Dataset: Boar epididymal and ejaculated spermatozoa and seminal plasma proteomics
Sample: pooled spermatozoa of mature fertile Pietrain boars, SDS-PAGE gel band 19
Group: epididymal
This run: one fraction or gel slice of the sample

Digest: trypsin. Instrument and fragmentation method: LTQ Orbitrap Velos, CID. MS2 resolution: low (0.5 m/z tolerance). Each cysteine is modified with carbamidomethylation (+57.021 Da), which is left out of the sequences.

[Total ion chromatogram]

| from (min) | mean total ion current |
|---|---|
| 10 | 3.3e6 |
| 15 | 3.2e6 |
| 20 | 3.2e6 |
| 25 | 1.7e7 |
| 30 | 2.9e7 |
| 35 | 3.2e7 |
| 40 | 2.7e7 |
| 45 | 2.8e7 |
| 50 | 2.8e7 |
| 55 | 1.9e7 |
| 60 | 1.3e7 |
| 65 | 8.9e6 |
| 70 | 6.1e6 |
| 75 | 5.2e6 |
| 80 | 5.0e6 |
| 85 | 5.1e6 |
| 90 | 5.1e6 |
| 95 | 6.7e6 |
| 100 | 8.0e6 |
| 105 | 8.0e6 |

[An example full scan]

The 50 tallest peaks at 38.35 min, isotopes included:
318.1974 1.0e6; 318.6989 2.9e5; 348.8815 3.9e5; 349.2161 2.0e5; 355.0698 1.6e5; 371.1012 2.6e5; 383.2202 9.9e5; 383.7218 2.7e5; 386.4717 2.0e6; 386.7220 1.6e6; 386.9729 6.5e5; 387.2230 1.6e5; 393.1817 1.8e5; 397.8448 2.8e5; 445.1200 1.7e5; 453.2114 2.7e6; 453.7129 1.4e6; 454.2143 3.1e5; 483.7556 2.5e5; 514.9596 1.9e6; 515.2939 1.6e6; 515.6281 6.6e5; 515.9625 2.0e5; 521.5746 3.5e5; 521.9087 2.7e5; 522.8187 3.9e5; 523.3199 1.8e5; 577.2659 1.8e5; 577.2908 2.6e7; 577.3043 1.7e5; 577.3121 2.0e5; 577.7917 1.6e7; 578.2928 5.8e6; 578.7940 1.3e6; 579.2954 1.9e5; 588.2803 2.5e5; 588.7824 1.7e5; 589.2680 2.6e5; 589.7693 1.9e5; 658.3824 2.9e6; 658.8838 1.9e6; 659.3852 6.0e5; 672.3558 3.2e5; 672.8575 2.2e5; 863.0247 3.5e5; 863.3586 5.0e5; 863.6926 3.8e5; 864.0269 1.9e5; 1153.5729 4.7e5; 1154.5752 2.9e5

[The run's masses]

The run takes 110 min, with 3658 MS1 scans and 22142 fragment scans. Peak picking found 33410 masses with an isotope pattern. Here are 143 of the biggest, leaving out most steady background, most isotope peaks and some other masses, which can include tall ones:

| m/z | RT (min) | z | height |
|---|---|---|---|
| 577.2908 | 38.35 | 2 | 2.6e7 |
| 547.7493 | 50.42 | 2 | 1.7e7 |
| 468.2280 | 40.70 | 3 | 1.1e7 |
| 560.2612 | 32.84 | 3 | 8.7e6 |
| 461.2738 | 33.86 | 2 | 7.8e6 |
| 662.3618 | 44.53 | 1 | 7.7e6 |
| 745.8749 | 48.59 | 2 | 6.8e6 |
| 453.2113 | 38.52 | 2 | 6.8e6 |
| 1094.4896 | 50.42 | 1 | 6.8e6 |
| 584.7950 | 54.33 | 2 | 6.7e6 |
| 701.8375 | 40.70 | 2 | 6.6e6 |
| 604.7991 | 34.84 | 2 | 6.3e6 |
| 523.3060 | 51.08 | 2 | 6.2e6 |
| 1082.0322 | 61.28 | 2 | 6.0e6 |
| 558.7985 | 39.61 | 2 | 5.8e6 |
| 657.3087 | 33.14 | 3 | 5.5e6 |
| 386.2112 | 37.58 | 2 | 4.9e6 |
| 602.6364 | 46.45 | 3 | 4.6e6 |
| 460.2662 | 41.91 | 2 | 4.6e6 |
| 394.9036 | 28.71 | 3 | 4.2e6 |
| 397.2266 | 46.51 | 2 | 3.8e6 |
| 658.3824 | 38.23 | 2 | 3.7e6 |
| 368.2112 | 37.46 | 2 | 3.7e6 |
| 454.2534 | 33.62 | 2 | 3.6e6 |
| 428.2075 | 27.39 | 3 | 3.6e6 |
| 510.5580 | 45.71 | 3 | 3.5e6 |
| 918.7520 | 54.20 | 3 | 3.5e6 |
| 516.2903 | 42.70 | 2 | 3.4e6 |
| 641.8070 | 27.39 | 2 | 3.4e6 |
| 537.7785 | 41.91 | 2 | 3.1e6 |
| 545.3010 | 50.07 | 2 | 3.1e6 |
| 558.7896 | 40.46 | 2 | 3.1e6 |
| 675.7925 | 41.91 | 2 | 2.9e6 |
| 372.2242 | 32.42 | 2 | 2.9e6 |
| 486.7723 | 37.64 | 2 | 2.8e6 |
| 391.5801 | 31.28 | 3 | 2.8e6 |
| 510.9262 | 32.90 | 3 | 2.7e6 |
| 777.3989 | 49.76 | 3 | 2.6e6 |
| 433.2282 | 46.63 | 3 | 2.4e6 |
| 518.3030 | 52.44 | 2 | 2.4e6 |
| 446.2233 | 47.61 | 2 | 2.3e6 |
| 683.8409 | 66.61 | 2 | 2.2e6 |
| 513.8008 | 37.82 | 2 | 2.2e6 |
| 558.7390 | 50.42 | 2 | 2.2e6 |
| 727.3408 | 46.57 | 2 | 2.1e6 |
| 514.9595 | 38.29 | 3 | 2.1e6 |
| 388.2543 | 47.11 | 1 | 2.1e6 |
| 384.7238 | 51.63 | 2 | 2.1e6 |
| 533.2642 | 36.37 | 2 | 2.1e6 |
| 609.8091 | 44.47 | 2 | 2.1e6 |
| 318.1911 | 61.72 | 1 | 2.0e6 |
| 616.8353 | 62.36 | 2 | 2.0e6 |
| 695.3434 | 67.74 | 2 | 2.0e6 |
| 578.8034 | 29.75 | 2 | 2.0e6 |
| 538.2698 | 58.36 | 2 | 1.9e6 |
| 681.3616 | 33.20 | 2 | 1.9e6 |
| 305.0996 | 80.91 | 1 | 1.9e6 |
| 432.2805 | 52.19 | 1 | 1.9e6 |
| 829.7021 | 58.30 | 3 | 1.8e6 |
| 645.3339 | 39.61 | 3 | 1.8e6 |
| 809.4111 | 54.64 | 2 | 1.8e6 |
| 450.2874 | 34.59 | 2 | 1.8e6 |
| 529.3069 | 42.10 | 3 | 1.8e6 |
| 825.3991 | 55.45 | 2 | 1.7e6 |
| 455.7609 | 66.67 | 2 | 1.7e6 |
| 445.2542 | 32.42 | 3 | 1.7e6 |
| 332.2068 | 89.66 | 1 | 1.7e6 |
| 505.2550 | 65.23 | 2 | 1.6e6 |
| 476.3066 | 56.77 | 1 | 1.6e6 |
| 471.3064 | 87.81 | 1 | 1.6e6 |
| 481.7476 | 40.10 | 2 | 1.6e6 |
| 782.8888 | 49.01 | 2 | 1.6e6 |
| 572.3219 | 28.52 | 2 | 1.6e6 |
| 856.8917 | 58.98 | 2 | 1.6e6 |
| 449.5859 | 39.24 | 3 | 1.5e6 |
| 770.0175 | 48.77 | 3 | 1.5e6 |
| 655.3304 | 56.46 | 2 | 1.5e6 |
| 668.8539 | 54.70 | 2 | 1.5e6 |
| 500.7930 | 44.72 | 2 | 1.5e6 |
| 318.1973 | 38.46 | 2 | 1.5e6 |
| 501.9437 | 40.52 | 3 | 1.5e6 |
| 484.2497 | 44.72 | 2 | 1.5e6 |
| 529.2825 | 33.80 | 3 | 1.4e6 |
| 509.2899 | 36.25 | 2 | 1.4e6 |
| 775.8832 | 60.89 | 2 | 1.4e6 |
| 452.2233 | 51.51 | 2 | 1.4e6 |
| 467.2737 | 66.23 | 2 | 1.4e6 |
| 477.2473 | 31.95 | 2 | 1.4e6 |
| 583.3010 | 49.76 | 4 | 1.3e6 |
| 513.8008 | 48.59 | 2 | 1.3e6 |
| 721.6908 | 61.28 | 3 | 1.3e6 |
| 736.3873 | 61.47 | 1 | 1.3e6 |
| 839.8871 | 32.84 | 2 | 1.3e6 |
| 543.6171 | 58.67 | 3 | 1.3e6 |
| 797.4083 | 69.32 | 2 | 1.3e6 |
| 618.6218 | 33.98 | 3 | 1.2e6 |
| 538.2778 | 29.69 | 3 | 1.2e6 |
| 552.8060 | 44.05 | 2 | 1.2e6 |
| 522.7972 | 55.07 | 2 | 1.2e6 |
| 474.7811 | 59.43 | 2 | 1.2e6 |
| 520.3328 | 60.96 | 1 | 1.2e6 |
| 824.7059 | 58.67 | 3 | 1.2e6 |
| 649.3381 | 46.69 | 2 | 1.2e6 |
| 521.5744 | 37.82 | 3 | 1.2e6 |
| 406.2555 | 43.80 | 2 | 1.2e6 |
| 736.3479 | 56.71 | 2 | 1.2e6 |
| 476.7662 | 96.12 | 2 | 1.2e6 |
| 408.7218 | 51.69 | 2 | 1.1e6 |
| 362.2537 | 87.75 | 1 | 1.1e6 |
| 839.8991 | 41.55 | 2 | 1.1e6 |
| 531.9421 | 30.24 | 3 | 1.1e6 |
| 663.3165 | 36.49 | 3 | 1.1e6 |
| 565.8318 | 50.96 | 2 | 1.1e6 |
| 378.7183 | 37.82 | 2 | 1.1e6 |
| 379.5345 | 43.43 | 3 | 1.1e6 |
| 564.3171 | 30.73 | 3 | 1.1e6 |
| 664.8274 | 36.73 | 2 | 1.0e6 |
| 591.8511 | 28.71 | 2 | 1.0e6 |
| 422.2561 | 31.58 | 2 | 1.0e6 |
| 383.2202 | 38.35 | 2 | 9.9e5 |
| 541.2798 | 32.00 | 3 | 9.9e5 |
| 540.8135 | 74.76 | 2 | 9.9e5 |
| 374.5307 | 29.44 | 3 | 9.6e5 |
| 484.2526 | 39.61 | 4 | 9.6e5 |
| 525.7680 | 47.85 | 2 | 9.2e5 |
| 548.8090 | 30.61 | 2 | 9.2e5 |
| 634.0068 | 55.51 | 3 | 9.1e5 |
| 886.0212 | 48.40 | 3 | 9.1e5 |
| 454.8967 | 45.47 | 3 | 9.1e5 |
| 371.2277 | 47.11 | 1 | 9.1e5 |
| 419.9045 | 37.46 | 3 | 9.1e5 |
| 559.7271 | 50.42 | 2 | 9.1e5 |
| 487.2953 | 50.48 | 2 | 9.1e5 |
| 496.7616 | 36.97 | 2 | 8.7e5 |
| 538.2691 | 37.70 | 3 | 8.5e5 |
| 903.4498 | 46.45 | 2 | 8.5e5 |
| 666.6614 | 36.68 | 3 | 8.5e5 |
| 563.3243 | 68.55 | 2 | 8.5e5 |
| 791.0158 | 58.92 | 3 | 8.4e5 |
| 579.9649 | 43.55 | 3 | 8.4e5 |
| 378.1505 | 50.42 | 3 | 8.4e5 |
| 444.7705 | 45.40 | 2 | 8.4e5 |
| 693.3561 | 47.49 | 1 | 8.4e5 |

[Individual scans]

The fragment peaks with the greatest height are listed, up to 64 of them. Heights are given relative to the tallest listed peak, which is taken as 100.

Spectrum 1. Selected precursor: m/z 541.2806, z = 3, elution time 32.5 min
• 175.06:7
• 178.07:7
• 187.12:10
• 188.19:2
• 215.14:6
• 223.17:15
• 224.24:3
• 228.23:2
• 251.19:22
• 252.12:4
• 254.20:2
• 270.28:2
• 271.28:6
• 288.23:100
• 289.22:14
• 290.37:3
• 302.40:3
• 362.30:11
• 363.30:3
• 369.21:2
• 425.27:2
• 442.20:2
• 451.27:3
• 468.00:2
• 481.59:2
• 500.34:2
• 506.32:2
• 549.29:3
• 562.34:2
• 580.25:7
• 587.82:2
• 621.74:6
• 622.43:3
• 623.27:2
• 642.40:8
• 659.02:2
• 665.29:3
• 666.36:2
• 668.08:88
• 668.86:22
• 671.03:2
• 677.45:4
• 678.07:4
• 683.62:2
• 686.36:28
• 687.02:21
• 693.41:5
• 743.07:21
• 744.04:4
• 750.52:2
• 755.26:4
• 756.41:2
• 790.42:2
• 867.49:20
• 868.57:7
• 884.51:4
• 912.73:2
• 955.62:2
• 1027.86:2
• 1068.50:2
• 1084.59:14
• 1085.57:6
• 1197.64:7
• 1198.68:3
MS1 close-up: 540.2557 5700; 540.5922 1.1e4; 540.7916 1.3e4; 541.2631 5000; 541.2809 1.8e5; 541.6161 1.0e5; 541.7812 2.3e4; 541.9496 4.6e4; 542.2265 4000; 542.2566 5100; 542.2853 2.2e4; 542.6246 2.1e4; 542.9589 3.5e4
Candidate: HLEAELGSERPDLR (prob. 99%)
Protein: Sepiapterin reductase (SPR, A0A480ZCU6)
Fragment assignments: y1 = 175.06; a2 = 223.17; b2 = 251.19; y2-H2O = 270.28; y2-NH3 = 271.28; y2 = 288.23; b3-H2O = 362.30; b3-H2O isotope = 363.30; b4 = 451.27; y4 = 500.34; b5 = 580.25; b12^2+ = 668.08; y12^2+ = 686.36; b6 = 693.41; y13^2+ = 743.07

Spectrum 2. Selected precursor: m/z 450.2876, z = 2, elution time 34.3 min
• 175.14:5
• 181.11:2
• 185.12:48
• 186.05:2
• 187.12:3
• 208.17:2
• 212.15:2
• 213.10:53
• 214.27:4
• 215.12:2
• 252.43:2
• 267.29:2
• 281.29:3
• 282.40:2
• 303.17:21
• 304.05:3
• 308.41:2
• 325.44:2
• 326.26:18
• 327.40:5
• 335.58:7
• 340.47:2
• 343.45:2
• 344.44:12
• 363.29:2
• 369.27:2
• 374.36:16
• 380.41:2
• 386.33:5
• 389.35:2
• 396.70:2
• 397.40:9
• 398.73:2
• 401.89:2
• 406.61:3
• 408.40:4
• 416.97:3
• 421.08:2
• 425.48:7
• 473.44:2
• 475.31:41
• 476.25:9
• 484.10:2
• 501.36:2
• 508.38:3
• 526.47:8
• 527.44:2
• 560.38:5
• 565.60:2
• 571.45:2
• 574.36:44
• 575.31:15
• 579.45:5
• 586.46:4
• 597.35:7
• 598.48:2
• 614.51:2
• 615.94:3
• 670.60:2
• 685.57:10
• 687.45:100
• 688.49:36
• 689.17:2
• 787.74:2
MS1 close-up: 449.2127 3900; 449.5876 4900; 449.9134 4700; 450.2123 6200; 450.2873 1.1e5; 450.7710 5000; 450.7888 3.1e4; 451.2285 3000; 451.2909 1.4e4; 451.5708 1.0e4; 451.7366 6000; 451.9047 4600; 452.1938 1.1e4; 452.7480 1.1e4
Candidate: IVIVTAGAR (prob. 50%); LVIVTAGAR (prob. 50%)
The I/L forms fit the peaks equally well.
Protein: L-lactate dehydrogenase C chain (LDHC, Q9TSX5)
Fragment assignments under the best match: y1 = 175.14; a2 = 185.12; b2 = 213.10; y3 = 303.17; b3 = 326.26; y7^2+ = 344.44; y4 = 374.36; a4 = 397.40; b4 = 425.48; y5 = 475.31; y5 isotope = 476.25; b5-H2O = 508.38; b5 = 526.47; b5 isotope = 527.44; y6 = 574.36; y6 isotope = 575.31; b6-H2O = 579.45; b6 = 597.35; b6 isotope = 598.48; y7 = 687.45; y7 isotope = 688.49

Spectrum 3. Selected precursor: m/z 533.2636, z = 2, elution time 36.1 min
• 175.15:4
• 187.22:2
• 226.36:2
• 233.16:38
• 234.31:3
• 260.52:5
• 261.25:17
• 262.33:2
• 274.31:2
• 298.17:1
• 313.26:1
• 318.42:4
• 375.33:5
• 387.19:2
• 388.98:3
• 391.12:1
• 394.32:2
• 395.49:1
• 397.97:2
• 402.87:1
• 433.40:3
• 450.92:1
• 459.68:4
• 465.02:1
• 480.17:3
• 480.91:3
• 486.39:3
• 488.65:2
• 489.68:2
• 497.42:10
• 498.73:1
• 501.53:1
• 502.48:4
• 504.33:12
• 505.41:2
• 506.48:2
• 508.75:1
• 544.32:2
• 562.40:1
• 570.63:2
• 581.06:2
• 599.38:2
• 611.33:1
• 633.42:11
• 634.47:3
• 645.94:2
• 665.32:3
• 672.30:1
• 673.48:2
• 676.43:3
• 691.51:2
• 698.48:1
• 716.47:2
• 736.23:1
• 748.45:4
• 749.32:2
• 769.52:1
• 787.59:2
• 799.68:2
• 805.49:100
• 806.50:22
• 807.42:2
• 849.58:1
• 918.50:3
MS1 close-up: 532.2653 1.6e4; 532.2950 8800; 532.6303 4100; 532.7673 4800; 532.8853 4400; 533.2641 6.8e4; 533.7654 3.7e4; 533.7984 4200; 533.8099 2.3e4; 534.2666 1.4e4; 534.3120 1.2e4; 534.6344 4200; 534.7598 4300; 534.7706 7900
Candidate: FLGDEETVR (prob. 99%)
Protein: Phosphoglycerate mutase (PGAM2, B5KJG2)
Fragment assignments: y1 = 175.15; a2 = 233.16; b2 = 261.25; b3 = 318.42; y3 = 375.33; b4 = 433.40; y4-H2O = 486.39; y4 = 504.33; y4 isotope = 505.41; b5-H2O = 544.32; y5 = 633.42; y5 isotope = 634.47; y6 = 748.45; y6 isotope = 749.32; y7 = 805.49; y7 isotope = 806.50; y8 = 918.50

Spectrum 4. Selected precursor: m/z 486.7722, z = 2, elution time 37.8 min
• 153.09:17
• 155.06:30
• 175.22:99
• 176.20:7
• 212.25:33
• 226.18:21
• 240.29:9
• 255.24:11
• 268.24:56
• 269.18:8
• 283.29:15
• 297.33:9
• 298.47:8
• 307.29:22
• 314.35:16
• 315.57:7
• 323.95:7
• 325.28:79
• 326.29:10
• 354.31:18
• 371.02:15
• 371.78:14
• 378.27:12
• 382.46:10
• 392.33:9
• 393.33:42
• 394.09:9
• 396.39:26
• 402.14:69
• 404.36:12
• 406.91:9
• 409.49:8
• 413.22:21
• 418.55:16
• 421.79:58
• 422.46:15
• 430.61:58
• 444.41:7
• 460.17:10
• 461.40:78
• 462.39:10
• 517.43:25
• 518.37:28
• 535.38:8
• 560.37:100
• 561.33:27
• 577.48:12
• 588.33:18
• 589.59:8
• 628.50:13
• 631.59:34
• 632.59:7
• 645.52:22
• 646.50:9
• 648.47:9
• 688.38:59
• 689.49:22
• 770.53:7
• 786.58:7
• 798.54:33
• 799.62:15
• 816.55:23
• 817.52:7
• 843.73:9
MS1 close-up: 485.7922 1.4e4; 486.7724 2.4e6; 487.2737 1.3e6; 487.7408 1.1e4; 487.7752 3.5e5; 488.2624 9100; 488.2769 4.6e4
Candidate: (ac)-AGPGAVFRR (prob. 99%)
Protein: Transmembrane protein 256 (A0A8D1AEW6)
Fragment assignments: b2-H2O = 153.09; y1 = 175.22; a3 = 240.29; b3 = 268.24; b4-H2O = 307.29; b4 = 325.28; b5-H2O = 378.27; b5 = 396.39; y7^2+ = 402.14; y8^2+ = 430.61; y3-NH3 = 461.40; y3-NH3 isotope = 462.39; y4 = 577.48; y5 = 648.47; a8 = 770.53; b8 = 798.54; b8 isotope = 799.62

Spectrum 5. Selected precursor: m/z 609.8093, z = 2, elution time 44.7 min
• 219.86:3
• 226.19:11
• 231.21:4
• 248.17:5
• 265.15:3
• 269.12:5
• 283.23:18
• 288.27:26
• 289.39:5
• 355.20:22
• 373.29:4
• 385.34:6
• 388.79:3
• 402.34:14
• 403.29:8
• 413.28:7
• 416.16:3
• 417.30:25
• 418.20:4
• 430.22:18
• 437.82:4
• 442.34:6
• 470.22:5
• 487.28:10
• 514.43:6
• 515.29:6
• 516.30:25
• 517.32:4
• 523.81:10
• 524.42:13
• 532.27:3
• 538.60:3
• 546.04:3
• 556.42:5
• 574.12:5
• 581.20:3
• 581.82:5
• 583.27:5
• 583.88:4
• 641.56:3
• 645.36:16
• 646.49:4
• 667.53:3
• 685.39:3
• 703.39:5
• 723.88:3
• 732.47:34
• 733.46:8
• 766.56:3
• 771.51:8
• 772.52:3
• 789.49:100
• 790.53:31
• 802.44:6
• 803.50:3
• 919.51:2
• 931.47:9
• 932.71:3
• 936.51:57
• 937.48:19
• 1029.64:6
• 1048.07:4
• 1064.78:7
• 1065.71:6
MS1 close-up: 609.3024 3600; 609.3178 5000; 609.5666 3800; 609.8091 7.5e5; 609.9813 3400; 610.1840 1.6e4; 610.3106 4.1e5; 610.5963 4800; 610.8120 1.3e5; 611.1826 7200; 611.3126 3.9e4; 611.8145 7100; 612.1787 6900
Candidate: GPQFGSEVELR (prob. 99%)
Protein: Angiotensin-converting enzyme (ACE, F1RRW5)
Fragment assignments: b3-H2O = 265.15; b3 = 283.23; y2 = 288.27; a4 = 402.34; b4-NH3 = 413.28; y3 = 417.30; y3 isotope = 418.20; b4 = 430.22; b5-NH3 = 470.22; b5 = 487.28; y4 = 516.30; y4 isotope = 517.32; y9-H2O^2+ = 523.81; y5 = 645.36; y5 isotope = 646.49; b7-H2O = 685.39; b7 = 703.39; y6 = 732.47; y6 isotope = 733.46; y7-H2O = 771.51; y7 = 789.49; y7 isotope = 790.53; b8 = 802.44; b8 isotope = 803.50; y8-NH3 = 919.51; b9 = 931.47; y8 = 936.51; y8 isotope = 937.48

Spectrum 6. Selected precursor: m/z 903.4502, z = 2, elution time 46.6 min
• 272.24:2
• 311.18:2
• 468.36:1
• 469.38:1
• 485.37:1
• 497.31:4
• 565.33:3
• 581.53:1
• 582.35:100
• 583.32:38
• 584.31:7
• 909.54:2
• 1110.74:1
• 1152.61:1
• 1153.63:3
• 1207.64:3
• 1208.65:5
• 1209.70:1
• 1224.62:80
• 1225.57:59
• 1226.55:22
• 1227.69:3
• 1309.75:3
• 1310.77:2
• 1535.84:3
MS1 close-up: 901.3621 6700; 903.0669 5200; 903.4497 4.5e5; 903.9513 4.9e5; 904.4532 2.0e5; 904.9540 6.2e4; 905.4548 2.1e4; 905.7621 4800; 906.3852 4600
Candidate: RNPEPWETVDPNVPR (prob. 90%)
Protein: Normal mucosa of esophagus-specific gene 1 protein (A0A8D1GCT8)
Fragment assignments: y2 = 272.24; y4-NH3 = 468.36; y4 = 485.37; b4 = 497.31; y5-NH3 = 565.33; y5 = 582.35; y5 isotope = 583.32; b7 = 909.54; b10-NH3 = 1207.64; b10 = 1224.62; b10 isotope = 1225.57; y11 = 1309.75; y11 isotope = 1310.77; y13 = 1535.84

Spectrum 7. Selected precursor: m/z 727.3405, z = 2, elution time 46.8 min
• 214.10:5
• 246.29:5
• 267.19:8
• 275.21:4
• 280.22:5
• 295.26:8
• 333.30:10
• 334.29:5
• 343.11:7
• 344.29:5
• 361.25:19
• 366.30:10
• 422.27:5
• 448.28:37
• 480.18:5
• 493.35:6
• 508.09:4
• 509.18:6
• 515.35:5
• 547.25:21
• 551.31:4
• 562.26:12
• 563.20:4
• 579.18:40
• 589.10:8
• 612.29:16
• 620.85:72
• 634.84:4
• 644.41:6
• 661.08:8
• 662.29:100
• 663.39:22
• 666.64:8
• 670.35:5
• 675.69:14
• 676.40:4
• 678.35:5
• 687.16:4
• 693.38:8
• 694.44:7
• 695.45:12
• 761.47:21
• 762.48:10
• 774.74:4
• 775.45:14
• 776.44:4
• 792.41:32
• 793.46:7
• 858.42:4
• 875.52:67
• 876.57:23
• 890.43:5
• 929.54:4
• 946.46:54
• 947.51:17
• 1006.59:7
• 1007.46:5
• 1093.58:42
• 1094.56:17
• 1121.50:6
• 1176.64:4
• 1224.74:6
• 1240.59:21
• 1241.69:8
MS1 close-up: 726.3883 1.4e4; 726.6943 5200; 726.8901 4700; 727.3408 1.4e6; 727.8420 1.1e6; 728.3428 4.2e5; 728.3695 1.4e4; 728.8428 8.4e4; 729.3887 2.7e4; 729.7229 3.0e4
Candidate: NVM(ox)FANVDVDSAR (prob. 99%)
Protein: Thioredoxin domain-containing protein 8 (TXNDC8, A0A8D0J108)
Fragment assignments: b2 = 214.10; y2 = 246.29; y3 or a3 = 333.30; b3-H2O = 343.11; b3 = 361.25; y4 = 448.28; a4 = 480.18; y5 = 547.25; a5 = 551.31; b5-NH3 = 562.26; b5-NH3 isotope = 563.20; b5 = 579.18; y11^2+ = 620.85; y6-H2O = 644.41; y6 = 662.29; y6 isotope = 663.39; y12^2+ = 670.35; b6-NH3 = 676.40; b6 = 693.38; y7 = 761.47; y7 isotope = 762.48; b7-NH3 = 775.45; b7-NH3 isotope = 776.44; b7 = 792.41; b7 isotope = 793.46; y8-NH3 = 858.42; y8 = 875.52; y8 isotope = 876.57; b8-NH3 = 890.43; y9-NH3 = 929.54; y9 = 946.46; y9 isotope = 947.51; b9 = 1006.59; b9 isotope = 1007.46; y10 = 1093.58; y10 isotope = 1094.56; b10 = 1121.50; y11 = 1240.59; y11 isotope = 1241.69

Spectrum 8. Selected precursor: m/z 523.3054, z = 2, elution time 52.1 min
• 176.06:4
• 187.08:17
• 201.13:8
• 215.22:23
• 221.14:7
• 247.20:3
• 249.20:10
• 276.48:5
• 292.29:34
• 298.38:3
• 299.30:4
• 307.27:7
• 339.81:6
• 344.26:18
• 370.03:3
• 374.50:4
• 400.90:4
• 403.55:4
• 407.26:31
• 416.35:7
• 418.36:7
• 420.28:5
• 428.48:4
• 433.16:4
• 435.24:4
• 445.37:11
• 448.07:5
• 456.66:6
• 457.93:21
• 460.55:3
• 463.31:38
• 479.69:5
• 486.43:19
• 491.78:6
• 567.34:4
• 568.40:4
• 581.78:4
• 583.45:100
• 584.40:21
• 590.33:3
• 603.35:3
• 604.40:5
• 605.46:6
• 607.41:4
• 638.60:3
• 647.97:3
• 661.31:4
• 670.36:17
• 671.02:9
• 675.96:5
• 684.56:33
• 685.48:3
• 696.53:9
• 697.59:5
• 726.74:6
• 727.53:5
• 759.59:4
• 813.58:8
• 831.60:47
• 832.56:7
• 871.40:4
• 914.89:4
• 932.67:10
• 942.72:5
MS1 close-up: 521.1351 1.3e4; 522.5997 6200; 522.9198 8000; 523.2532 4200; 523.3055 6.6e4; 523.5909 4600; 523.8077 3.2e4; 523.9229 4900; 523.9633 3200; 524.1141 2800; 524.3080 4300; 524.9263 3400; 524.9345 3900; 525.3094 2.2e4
Candidate: ITFTPPLTR (prob. 99%)
Protein: Amine oxidase (IL4I1, A0A8D0TQD1)
Fragment assignments: b2 = 215.22; y5^2+ = 292.29; b3-H2O = 344.26; y7^2+ = 416.35; b4-H2O = 445.37; y8-H2O^2+ = 457.93; b4 = 463.31; y4 = 486.43; y5 = 583.45; y5 isotope = 584.40; y6 = 684.56; y6 isotope = 685.48; y7-H2O = 813.58; y7 = 831.60; y7 isotope = 832.56; y8 = 932.67

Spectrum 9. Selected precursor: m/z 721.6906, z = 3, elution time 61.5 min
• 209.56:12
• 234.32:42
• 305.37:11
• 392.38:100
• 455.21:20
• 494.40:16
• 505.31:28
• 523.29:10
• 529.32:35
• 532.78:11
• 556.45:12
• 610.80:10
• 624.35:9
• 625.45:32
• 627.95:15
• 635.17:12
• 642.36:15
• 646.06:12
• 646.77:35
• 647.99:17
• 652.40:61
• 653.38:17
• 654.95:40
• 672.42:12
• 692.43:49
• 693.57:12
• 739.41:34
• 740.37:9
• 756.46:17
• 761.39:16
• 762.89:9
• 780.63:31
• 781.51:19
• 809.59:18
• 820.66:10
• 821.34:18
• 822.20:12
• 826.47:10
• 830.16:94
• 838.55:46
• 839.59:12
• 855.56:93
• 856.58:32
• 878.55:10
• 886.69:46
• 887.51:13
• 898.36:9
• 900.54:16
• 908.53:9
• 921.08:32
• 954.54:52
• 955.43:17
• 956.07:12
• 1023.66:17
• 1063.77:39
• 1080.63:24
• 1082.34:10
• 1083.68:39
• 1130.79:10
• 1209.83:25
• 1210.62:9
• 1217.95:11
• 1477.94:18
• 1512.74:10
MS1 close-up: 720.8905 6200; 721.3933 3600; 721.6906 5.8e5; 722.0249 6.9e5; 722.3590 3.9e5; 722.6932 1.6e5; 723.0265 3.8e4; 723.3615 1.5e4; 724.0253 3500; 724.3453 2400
Candidate: LGEDNINVVEGNEQFISASK (prob. 99%)
Protein: Serine protease 1 (PRSS1, P00760, Bos taurus), a common contaminant
Fragment assignments: y2 = 234.32; y3 = 305.37; y4 = 392.38; y5 = 505.31; b5 = 529.32; b6-H2O = 624.35; b6-NH3 = 625.45; b12^2+ = 627.95; b6 = 642.36; y12-H2O^2+ = 646.06; y6 = 652.40; y6 isotope = 653.38; y12^2+ = 654.95; b13^2+ = 692.43; b7-NH3 = 739.41; b7-NH3 isotope = 740.37; b7 or b14^2+ = 756.46; y14^2+ = 761.39; y7 = 780.63; y7 isotope = 781.51; b15^2+ = 830.16; b8-NH3 = 838.55; b8-NH3 isotope = 839.59; b8 = 855.56; b8 isotope = 856.58; b16^2+ = 886.69; b17-H2O^2+ = 921.08; b9 = 954.54; b9 isotope = 955.43; y9 = 1023.66; y10 = 1080.63; b10 = 1083.68; y11 = 1209.83

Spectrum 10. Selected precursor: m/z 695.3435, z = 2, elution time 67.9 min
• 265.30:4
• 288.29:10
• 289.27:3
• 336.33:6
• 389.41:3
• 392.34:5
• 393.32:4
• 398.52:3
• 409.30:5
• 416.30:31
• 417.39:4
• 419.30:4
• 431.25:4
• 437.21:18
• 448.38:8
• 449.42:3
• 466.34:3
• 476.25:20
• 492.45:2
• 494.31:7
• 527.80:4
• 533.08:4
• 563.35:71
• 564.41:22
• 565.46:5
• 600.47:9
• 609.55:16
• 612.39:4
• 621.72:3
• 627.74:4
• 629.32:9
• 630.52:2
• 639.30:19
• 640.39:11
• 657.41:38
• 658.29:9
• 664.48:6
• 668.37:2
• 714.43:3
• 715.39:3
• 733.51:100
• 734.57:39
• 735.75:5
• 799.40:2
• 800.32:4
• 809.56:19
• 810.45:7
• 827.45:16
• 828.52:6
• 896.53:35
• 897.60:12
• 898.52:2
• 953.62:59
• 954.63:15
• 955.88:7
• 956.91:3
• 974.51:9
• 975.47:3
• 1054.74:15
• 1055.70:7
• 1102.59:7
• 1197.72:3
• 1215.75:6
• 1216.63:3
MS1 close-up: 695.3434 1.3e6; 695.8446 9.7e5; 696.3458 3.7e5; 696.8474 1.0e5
Candidate: GDYTGYGLFQIR (prob. 99%)
Protein: Lysozyme like 4 (LYZL4, A0A8D1GZ77)
Fragment assignments: y2 = 288.29; b3 = 336.33; a4 = 409.30; y3 = 416.30; y3 isotope = 417.39; b4-H2O = 419.30; b4 = 437.21; a5 = 466.34; b5-H2O = 476.25; b5 = 494.31; y4 = 563.35; y4 isotope = 564.41; y10-H2O^2+ = 600.47; y10^2+ = 609.55; a6 = 629.32; b6-H2O = 639.30; b6-H2O isotope = 640.39; b6 = 657.41; b6 isotope = 658.29; b7 = 714.43; y6 = 733.51; y6 isotope = 734.57; a8 = 799.40; b8-H2O = 809.56; b8-H2O isotope = 810.45; b8 = 827.45; b8 isotope = 828.52; y7 = 896.53; y7 isotope = 897.60; y8 = 953.62; y8 isotope = 954.63; b9 = 974.51; b9 isotope = 975.47; y9 = 1054.74; y9 isotope = 1055.70; b10 = 1102.59; b11-H2O = 1197.72; b11 = 1215.75; b11 isotope = 1216.63

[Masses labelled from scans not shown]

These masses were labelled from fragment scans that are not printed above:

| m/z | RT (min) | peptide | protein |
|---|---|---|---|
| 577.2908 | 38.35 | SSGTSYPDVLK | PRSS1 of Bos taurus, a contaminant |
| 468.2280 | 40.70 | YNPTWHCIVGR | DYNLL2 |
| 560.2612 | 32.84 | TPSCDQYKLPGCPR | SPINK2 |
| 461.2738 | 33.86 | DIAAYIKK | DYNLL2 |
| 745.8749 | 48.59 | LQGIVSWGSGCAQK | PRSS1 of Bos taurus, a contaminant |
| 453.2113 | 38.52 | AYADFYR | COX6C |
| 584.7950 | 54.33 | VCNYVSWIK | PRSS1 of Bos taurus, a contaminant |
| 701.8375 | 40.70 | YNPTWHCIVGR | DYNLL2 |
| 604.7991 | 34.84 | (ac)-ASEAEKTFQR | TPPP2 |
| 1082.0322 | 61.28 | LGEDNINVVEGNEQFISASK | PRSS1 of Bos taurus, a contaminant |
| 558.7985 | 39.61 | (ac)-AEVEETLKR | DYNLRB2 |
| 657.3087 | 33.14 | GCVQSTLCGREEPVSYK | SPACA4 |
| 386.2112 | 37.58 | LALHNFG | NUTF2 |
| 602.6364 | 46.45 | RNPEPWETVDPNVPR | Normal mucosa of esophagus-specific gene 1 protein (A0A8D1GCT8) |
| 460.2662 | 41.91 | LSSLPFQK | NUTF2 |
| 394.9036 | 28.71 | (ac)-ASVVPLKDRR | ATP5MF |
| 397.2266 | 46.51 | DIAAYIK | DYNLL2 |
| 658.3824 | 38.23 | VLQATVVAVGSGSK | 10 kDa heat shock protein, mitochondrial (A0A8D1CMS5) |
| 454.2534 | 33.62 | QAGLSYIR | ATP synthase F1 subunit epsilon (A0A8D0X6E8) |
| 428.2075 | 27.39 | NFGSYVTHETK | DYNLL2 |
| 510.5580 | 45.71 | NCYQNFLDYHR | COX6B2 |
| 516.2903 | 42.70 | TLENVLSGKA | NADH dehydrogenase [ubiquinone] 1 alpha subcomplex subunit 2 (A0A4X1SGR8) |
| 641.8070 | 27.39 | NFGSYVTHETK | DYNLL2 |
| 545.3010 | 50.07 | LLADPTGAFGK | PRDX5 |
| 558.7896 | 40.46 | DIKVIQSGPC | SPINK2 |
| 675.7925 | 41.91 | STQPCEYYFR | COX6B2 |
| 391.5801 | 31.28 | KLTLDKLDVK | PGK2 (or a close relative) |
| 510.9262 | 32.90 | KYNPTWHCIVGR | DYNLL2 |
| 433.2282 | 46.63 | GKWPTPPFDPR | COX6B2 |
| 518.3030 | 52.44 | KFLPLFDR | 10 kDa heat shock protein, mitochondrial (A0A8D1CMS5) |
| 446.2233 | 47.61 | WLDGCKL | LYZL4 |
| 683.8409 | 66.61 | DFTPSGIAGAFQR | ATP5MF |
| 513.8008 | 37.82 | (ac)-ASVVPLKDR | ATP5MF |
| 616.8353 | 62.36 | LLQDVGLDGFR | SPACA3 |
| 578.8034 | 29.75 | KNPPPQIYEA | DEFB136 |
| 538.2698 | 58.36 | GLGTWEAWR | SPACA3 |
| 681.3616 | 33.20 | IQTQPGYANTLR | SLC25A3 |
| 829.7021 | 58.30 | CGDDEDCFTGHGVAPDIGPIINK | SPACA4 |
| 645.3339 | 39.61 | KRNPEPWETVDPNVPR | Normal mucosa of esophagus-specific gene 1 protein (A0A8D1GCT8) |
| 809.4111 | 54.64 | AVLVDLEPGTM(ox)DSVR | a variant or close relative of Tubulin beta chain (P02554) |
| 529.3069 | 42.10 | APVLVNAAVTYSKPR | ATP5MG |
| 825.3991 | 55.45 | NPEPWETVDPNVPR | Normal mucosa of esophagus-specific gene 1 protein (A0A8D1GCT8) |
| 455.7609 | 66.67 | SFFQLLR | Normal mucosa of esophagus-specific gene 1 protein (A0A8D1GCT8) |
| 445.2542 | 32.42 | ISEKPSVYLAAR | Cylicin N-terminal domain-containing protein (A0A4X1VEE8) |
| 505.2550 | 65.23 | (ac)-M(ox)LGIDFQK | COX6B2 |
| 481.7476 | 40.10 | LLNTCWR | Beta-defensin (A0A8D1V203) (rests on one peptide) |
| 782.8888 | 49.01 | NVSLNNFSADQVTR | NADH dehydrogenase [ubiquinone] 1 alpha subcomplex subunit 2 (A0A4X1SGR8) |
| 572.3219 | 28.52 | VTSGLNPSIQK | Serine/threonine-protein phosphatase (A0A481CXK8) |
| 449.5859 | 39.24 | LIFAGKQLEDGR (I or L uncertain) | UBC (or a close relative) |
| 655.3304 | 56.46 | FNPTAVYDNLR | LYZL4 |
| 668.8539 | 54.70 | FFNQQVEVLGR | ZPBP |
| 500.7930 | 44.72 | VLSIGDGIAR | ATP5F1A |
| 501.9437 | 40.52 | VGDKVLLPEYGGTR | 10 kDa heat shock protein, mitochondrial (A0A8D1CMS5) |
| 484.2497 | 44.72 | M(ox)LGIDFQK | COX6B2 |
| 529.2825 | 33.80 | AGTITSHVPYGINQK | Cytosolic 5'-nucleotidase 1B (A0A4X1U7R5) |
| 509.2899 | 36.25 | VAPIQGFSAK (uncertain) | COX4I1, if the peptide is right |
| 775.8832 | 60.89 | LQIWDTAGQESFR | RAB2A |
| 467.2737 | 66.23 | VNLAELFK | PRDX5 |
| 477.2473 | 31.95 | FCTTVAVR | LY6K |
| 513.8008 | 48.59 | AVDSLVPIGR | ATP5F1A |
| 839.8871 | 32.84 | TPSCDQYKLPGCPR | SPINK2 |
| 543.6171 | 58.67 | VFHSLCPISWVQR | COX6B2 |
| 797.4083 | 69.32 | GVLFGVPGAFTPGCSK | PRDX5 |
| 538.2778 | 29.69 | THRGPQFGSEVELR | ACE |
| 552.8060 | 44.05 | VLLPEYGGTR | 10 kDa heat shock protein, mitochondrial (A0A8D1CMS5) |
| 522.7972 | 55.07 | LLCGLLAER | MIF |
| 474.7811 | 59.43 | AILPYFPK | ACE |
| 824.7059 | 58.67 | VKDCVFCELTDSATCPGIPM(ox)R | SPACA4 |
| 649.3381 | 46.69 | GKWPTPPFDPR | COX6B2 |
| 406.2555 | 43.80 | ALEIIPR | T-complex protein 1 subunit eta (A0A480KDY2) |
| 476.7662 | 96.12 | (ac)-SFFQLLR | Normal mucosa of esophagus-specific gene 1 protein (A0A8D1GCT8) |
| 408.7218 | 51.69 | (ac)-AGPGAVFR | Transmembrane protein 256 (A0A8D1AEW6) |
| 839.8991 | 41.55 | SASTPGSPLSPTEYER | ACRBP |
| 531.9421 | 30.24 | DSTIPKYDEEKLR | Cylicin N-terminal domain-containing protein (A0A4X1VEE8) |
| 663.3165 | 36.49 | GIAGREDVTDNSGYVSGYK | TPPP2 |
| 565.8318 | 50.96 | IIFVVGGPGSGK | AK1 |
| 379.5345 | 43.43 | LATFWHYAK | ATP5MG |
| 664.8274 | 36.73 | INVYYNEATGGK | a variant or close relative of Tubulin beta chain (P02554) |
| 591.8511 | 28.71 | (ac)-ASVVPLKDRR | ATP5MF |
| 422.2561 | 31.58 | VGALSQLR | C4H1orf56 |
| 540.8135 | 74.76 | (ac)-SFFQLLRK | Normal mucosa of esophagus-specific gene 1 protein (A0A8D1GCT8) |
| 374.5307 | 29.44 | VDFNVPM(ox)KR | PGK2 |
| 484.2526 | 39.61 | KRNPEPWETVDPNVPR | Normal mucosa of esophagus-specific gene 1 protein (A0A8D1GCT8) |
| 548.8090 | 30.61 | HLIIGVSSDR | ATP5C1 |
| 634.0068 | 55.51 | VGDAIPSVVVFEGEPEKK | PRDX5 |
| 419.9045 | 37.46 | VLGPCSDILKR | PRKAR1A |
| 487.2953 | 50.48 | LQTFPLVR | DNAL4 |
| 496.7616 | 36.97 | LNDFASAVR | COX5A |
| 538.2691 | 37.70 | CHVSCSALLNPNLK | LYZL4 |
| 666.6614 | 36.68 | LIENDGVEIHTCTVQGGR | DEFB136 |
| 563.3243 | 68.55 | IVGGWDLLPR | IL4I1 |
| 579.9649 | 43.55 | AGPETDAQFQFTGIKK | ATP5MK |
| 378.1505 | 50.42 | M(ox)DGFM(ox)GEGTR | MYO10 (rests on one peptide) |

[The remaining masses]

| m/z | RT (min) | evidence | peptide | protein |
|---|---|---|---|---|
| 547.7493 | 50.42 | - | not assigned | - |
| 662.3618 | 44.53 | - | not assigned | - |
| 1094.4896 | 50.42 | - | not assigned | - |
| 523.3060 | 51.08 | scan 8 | ITFTPPLTR | IL4I1 |
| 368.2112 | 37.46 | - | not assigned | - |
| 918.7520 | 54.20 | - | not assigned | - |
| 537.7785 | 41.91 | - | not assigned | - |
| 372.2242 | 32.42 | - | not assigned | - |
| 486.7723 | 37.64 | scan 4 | (ac)-AGPGAVFRR | Transmembrane protein 256 (A0A8D1AEW6) |
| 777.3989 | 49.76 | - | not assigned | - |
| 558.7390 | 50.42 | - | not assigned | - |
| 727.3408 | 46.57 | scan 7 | NVM(ox)FANVDVDSAR | TXNDC8 |
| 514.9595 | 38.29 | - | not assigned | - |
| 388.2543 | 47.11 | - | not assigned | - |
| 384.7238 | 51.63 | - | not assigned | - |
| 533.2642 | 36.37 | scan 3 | FLGDEETVR | PGAM2 |
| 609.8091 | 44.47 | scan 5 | GPQFGSEVELR | ACE |
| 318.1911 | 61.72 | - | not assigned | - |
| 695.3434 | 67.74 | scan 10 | GDYTGYGLFQIR | LYZL4 |
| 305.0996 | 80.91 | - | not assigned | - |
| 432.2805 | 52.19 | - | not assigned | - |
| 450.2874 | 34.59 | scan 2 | IVIVTAGAR (I or L uncertain) | LDHC |
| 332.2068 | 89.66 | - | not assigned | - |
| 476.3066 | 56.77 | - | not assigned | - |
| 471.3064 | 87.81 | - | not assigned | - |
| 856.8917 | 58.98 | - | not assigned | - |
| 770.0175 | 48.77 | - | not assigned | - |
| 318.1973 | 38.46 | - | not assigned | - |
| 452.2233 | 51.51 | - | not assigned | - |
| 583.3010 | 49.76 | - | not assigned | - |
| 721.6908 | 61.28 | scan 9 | LGEDNINVVEGNEQFISASK | PRSS1 of Bos taurus, a contaminant |
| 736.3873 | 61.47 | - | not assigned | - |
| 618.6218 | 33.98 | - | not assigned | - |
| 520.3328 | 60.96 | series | probably a PEG-type polymer or detergent, one of a series 44.026 Da apart in neutral mass | - |
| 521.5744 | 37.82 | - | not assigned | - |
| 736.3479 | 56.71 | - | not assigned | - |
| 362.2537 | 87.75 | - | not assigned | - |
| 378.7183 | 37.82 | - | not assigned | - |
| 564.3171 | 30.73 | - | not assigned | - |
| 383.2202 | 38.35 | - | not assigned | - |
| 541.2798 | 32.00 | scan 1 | HLEAELGSERPDLR | SPR |
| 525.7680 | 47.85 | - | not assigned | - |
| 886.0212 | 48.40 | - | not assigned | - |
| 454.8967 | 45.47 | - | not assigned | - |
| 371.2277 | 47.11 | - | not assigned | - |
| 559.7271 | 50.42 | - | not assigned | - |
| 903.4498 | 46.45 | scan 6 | RNPEPWETVDPNVPR | Normal mucosa of esophagus-specific gene 1 protein (A0A8D1GCT8) |
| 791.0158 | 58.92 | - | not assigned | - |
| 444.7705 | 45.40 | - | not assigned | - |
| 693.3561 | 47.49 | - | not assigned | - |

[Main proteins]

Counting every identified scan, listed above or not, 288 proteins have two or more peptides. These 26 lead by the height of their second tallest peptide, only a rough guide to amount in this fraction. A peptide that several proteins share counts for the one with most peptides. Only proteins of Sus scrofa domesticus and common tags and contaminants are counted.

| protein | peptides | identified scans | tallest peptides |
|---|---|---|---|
| Dynein light chain (DYNLL2, A0A4X1SKB8) | 16 | 222 | 1.1e7 7.8e6 3.8e6 |
| Serine protease 1 (PRSS1, P00760, Bos taurus), a common contaminant | 11 | 154 | 2.6e7 6.8e6 6.7e6 |
| Nuclear transport factor 2 (NUTF2, A0A8D0IEK3) | 5 | 26 | 4.9e6 4.6e6 2.6e5 |
| Serine protease inhibitor Kazal-type 1 (SPINK2, A0A4X1TSF7) | 4 | 54 | 8.7e6 3.1e6 3.1e5 |
| Cytochrome c oxidase subunit (COX6B2, A0A8D0ZCX2) | 11 | 125 | 3.5e6 2.9e6 2.4e6 |
| 10 kDa heat shock protein, mitochondrial (A0A8D1CMS5) | 15 | 90 | 3.7e6 2.4e6 1.5e6 |
| ATP synthase F(0) complex subunit f, mitochondrial (ATP5MF, Q95339) | 5 | 43 | 4.2e6 2.2e6 2.2e6 |
| Lysozyme like 4 (LYZL4, A0A8D1GZ77) | 8 | 83 | 2.3e6 2.0e6 1.5e6 |
| Sperm acrosome membrane-associated protein 3 (SPACA3, A0A8D0NQ40) | 8 | 37 | 2.0e6 1.9e6 1.9e5 |
| Normal mucosa of esophagus-specific gene 1 protein (A0A8D1GCT8) | 12 | 126 | 4.6e6 1.8e6 1.7e6 |
| Sperm acrosome associated 4 (SPACA4, D5K890) | 11 | 92 | 5.5e6 1.8e6 1.2e6 |
| NADH dehydrogenase [ubiquinone] 1 alpha subcomplex subunit 2 (A0A4X1SGR8) | 8 | 49 | 3.4e6 1.6e6 6.7e5 |
| Peroxiredoxin-5 (PRDX5, A0A8D1M4N8) | 17 | 142 | 3.1e6 1.4e6 1.3e6 |
| Dynein light chain roadblock-type 2 (DYNLRB2, A0A8D0JX90) | 6 | 44 | 5.8e6 1.4e6 4.2e5 |
| ATP synthase F(1) complex subunit alpha, mitochondrial (ATP5F1A, P80021) | 20 | 102 | 1.5e6 1.3e6 8.8e5 |
| Angiotensin-converting enzyme (ACE, F1RRW5) | 16 | 83 | 2.1e6 1.2e6 1.2e6 |
| Polyubiquitin-C (UBC, P0CG68) | 10 | 62 | 1.5e6 1.2e6 5.2e5 |
| Tubulin polymerization promoting protein family member 2 (TPPP2, A0A8D0QLY7) | 16 | 85 | 6.3e6 1.1e6 5.9e5 |
| RAB2A, member RAS oncogene family (RAB2A, A0A0B8RSC2) | 12 | 68 | 1.4e6 1.1e6 3.3e5 |
| ATP synthase F(0) complex subunit g, mitochondrial (ATP5MG, A0A287A725) | 8 | 59 | 1.8e6 1.1e6 4.4e5 |
| Cylicin N-terminal domain-containing protein (A0A4X1VEE8) | 7 | 49 | 1.7e6 1.1e6 2.5e5 |
| Transmembrane protein 256 (A0A8D1AEW6) | 5 | 17 | 2.8e6 1.1e6 1.2e5 |
| Tubulin beta chain (P02554) | 16 | 84 | 1.8e6 1.0e6 7.1e5 |
| Phosphoglycerate kinase 2 (PGK2, Q6RI85) | 15 | 74 | 2.8e6 9.6e5 5.1e5 |
| Amine oxidase (IL4I1, A0A8D0TQD1) | 22 | 105 | 6.2e6 8.5e5 5.6e5 |
| Defensin beta 136 (DEFB136, A0A8D0J6N0) | 5 | 35 | 2.0e6 8.5e5 3.2e5 |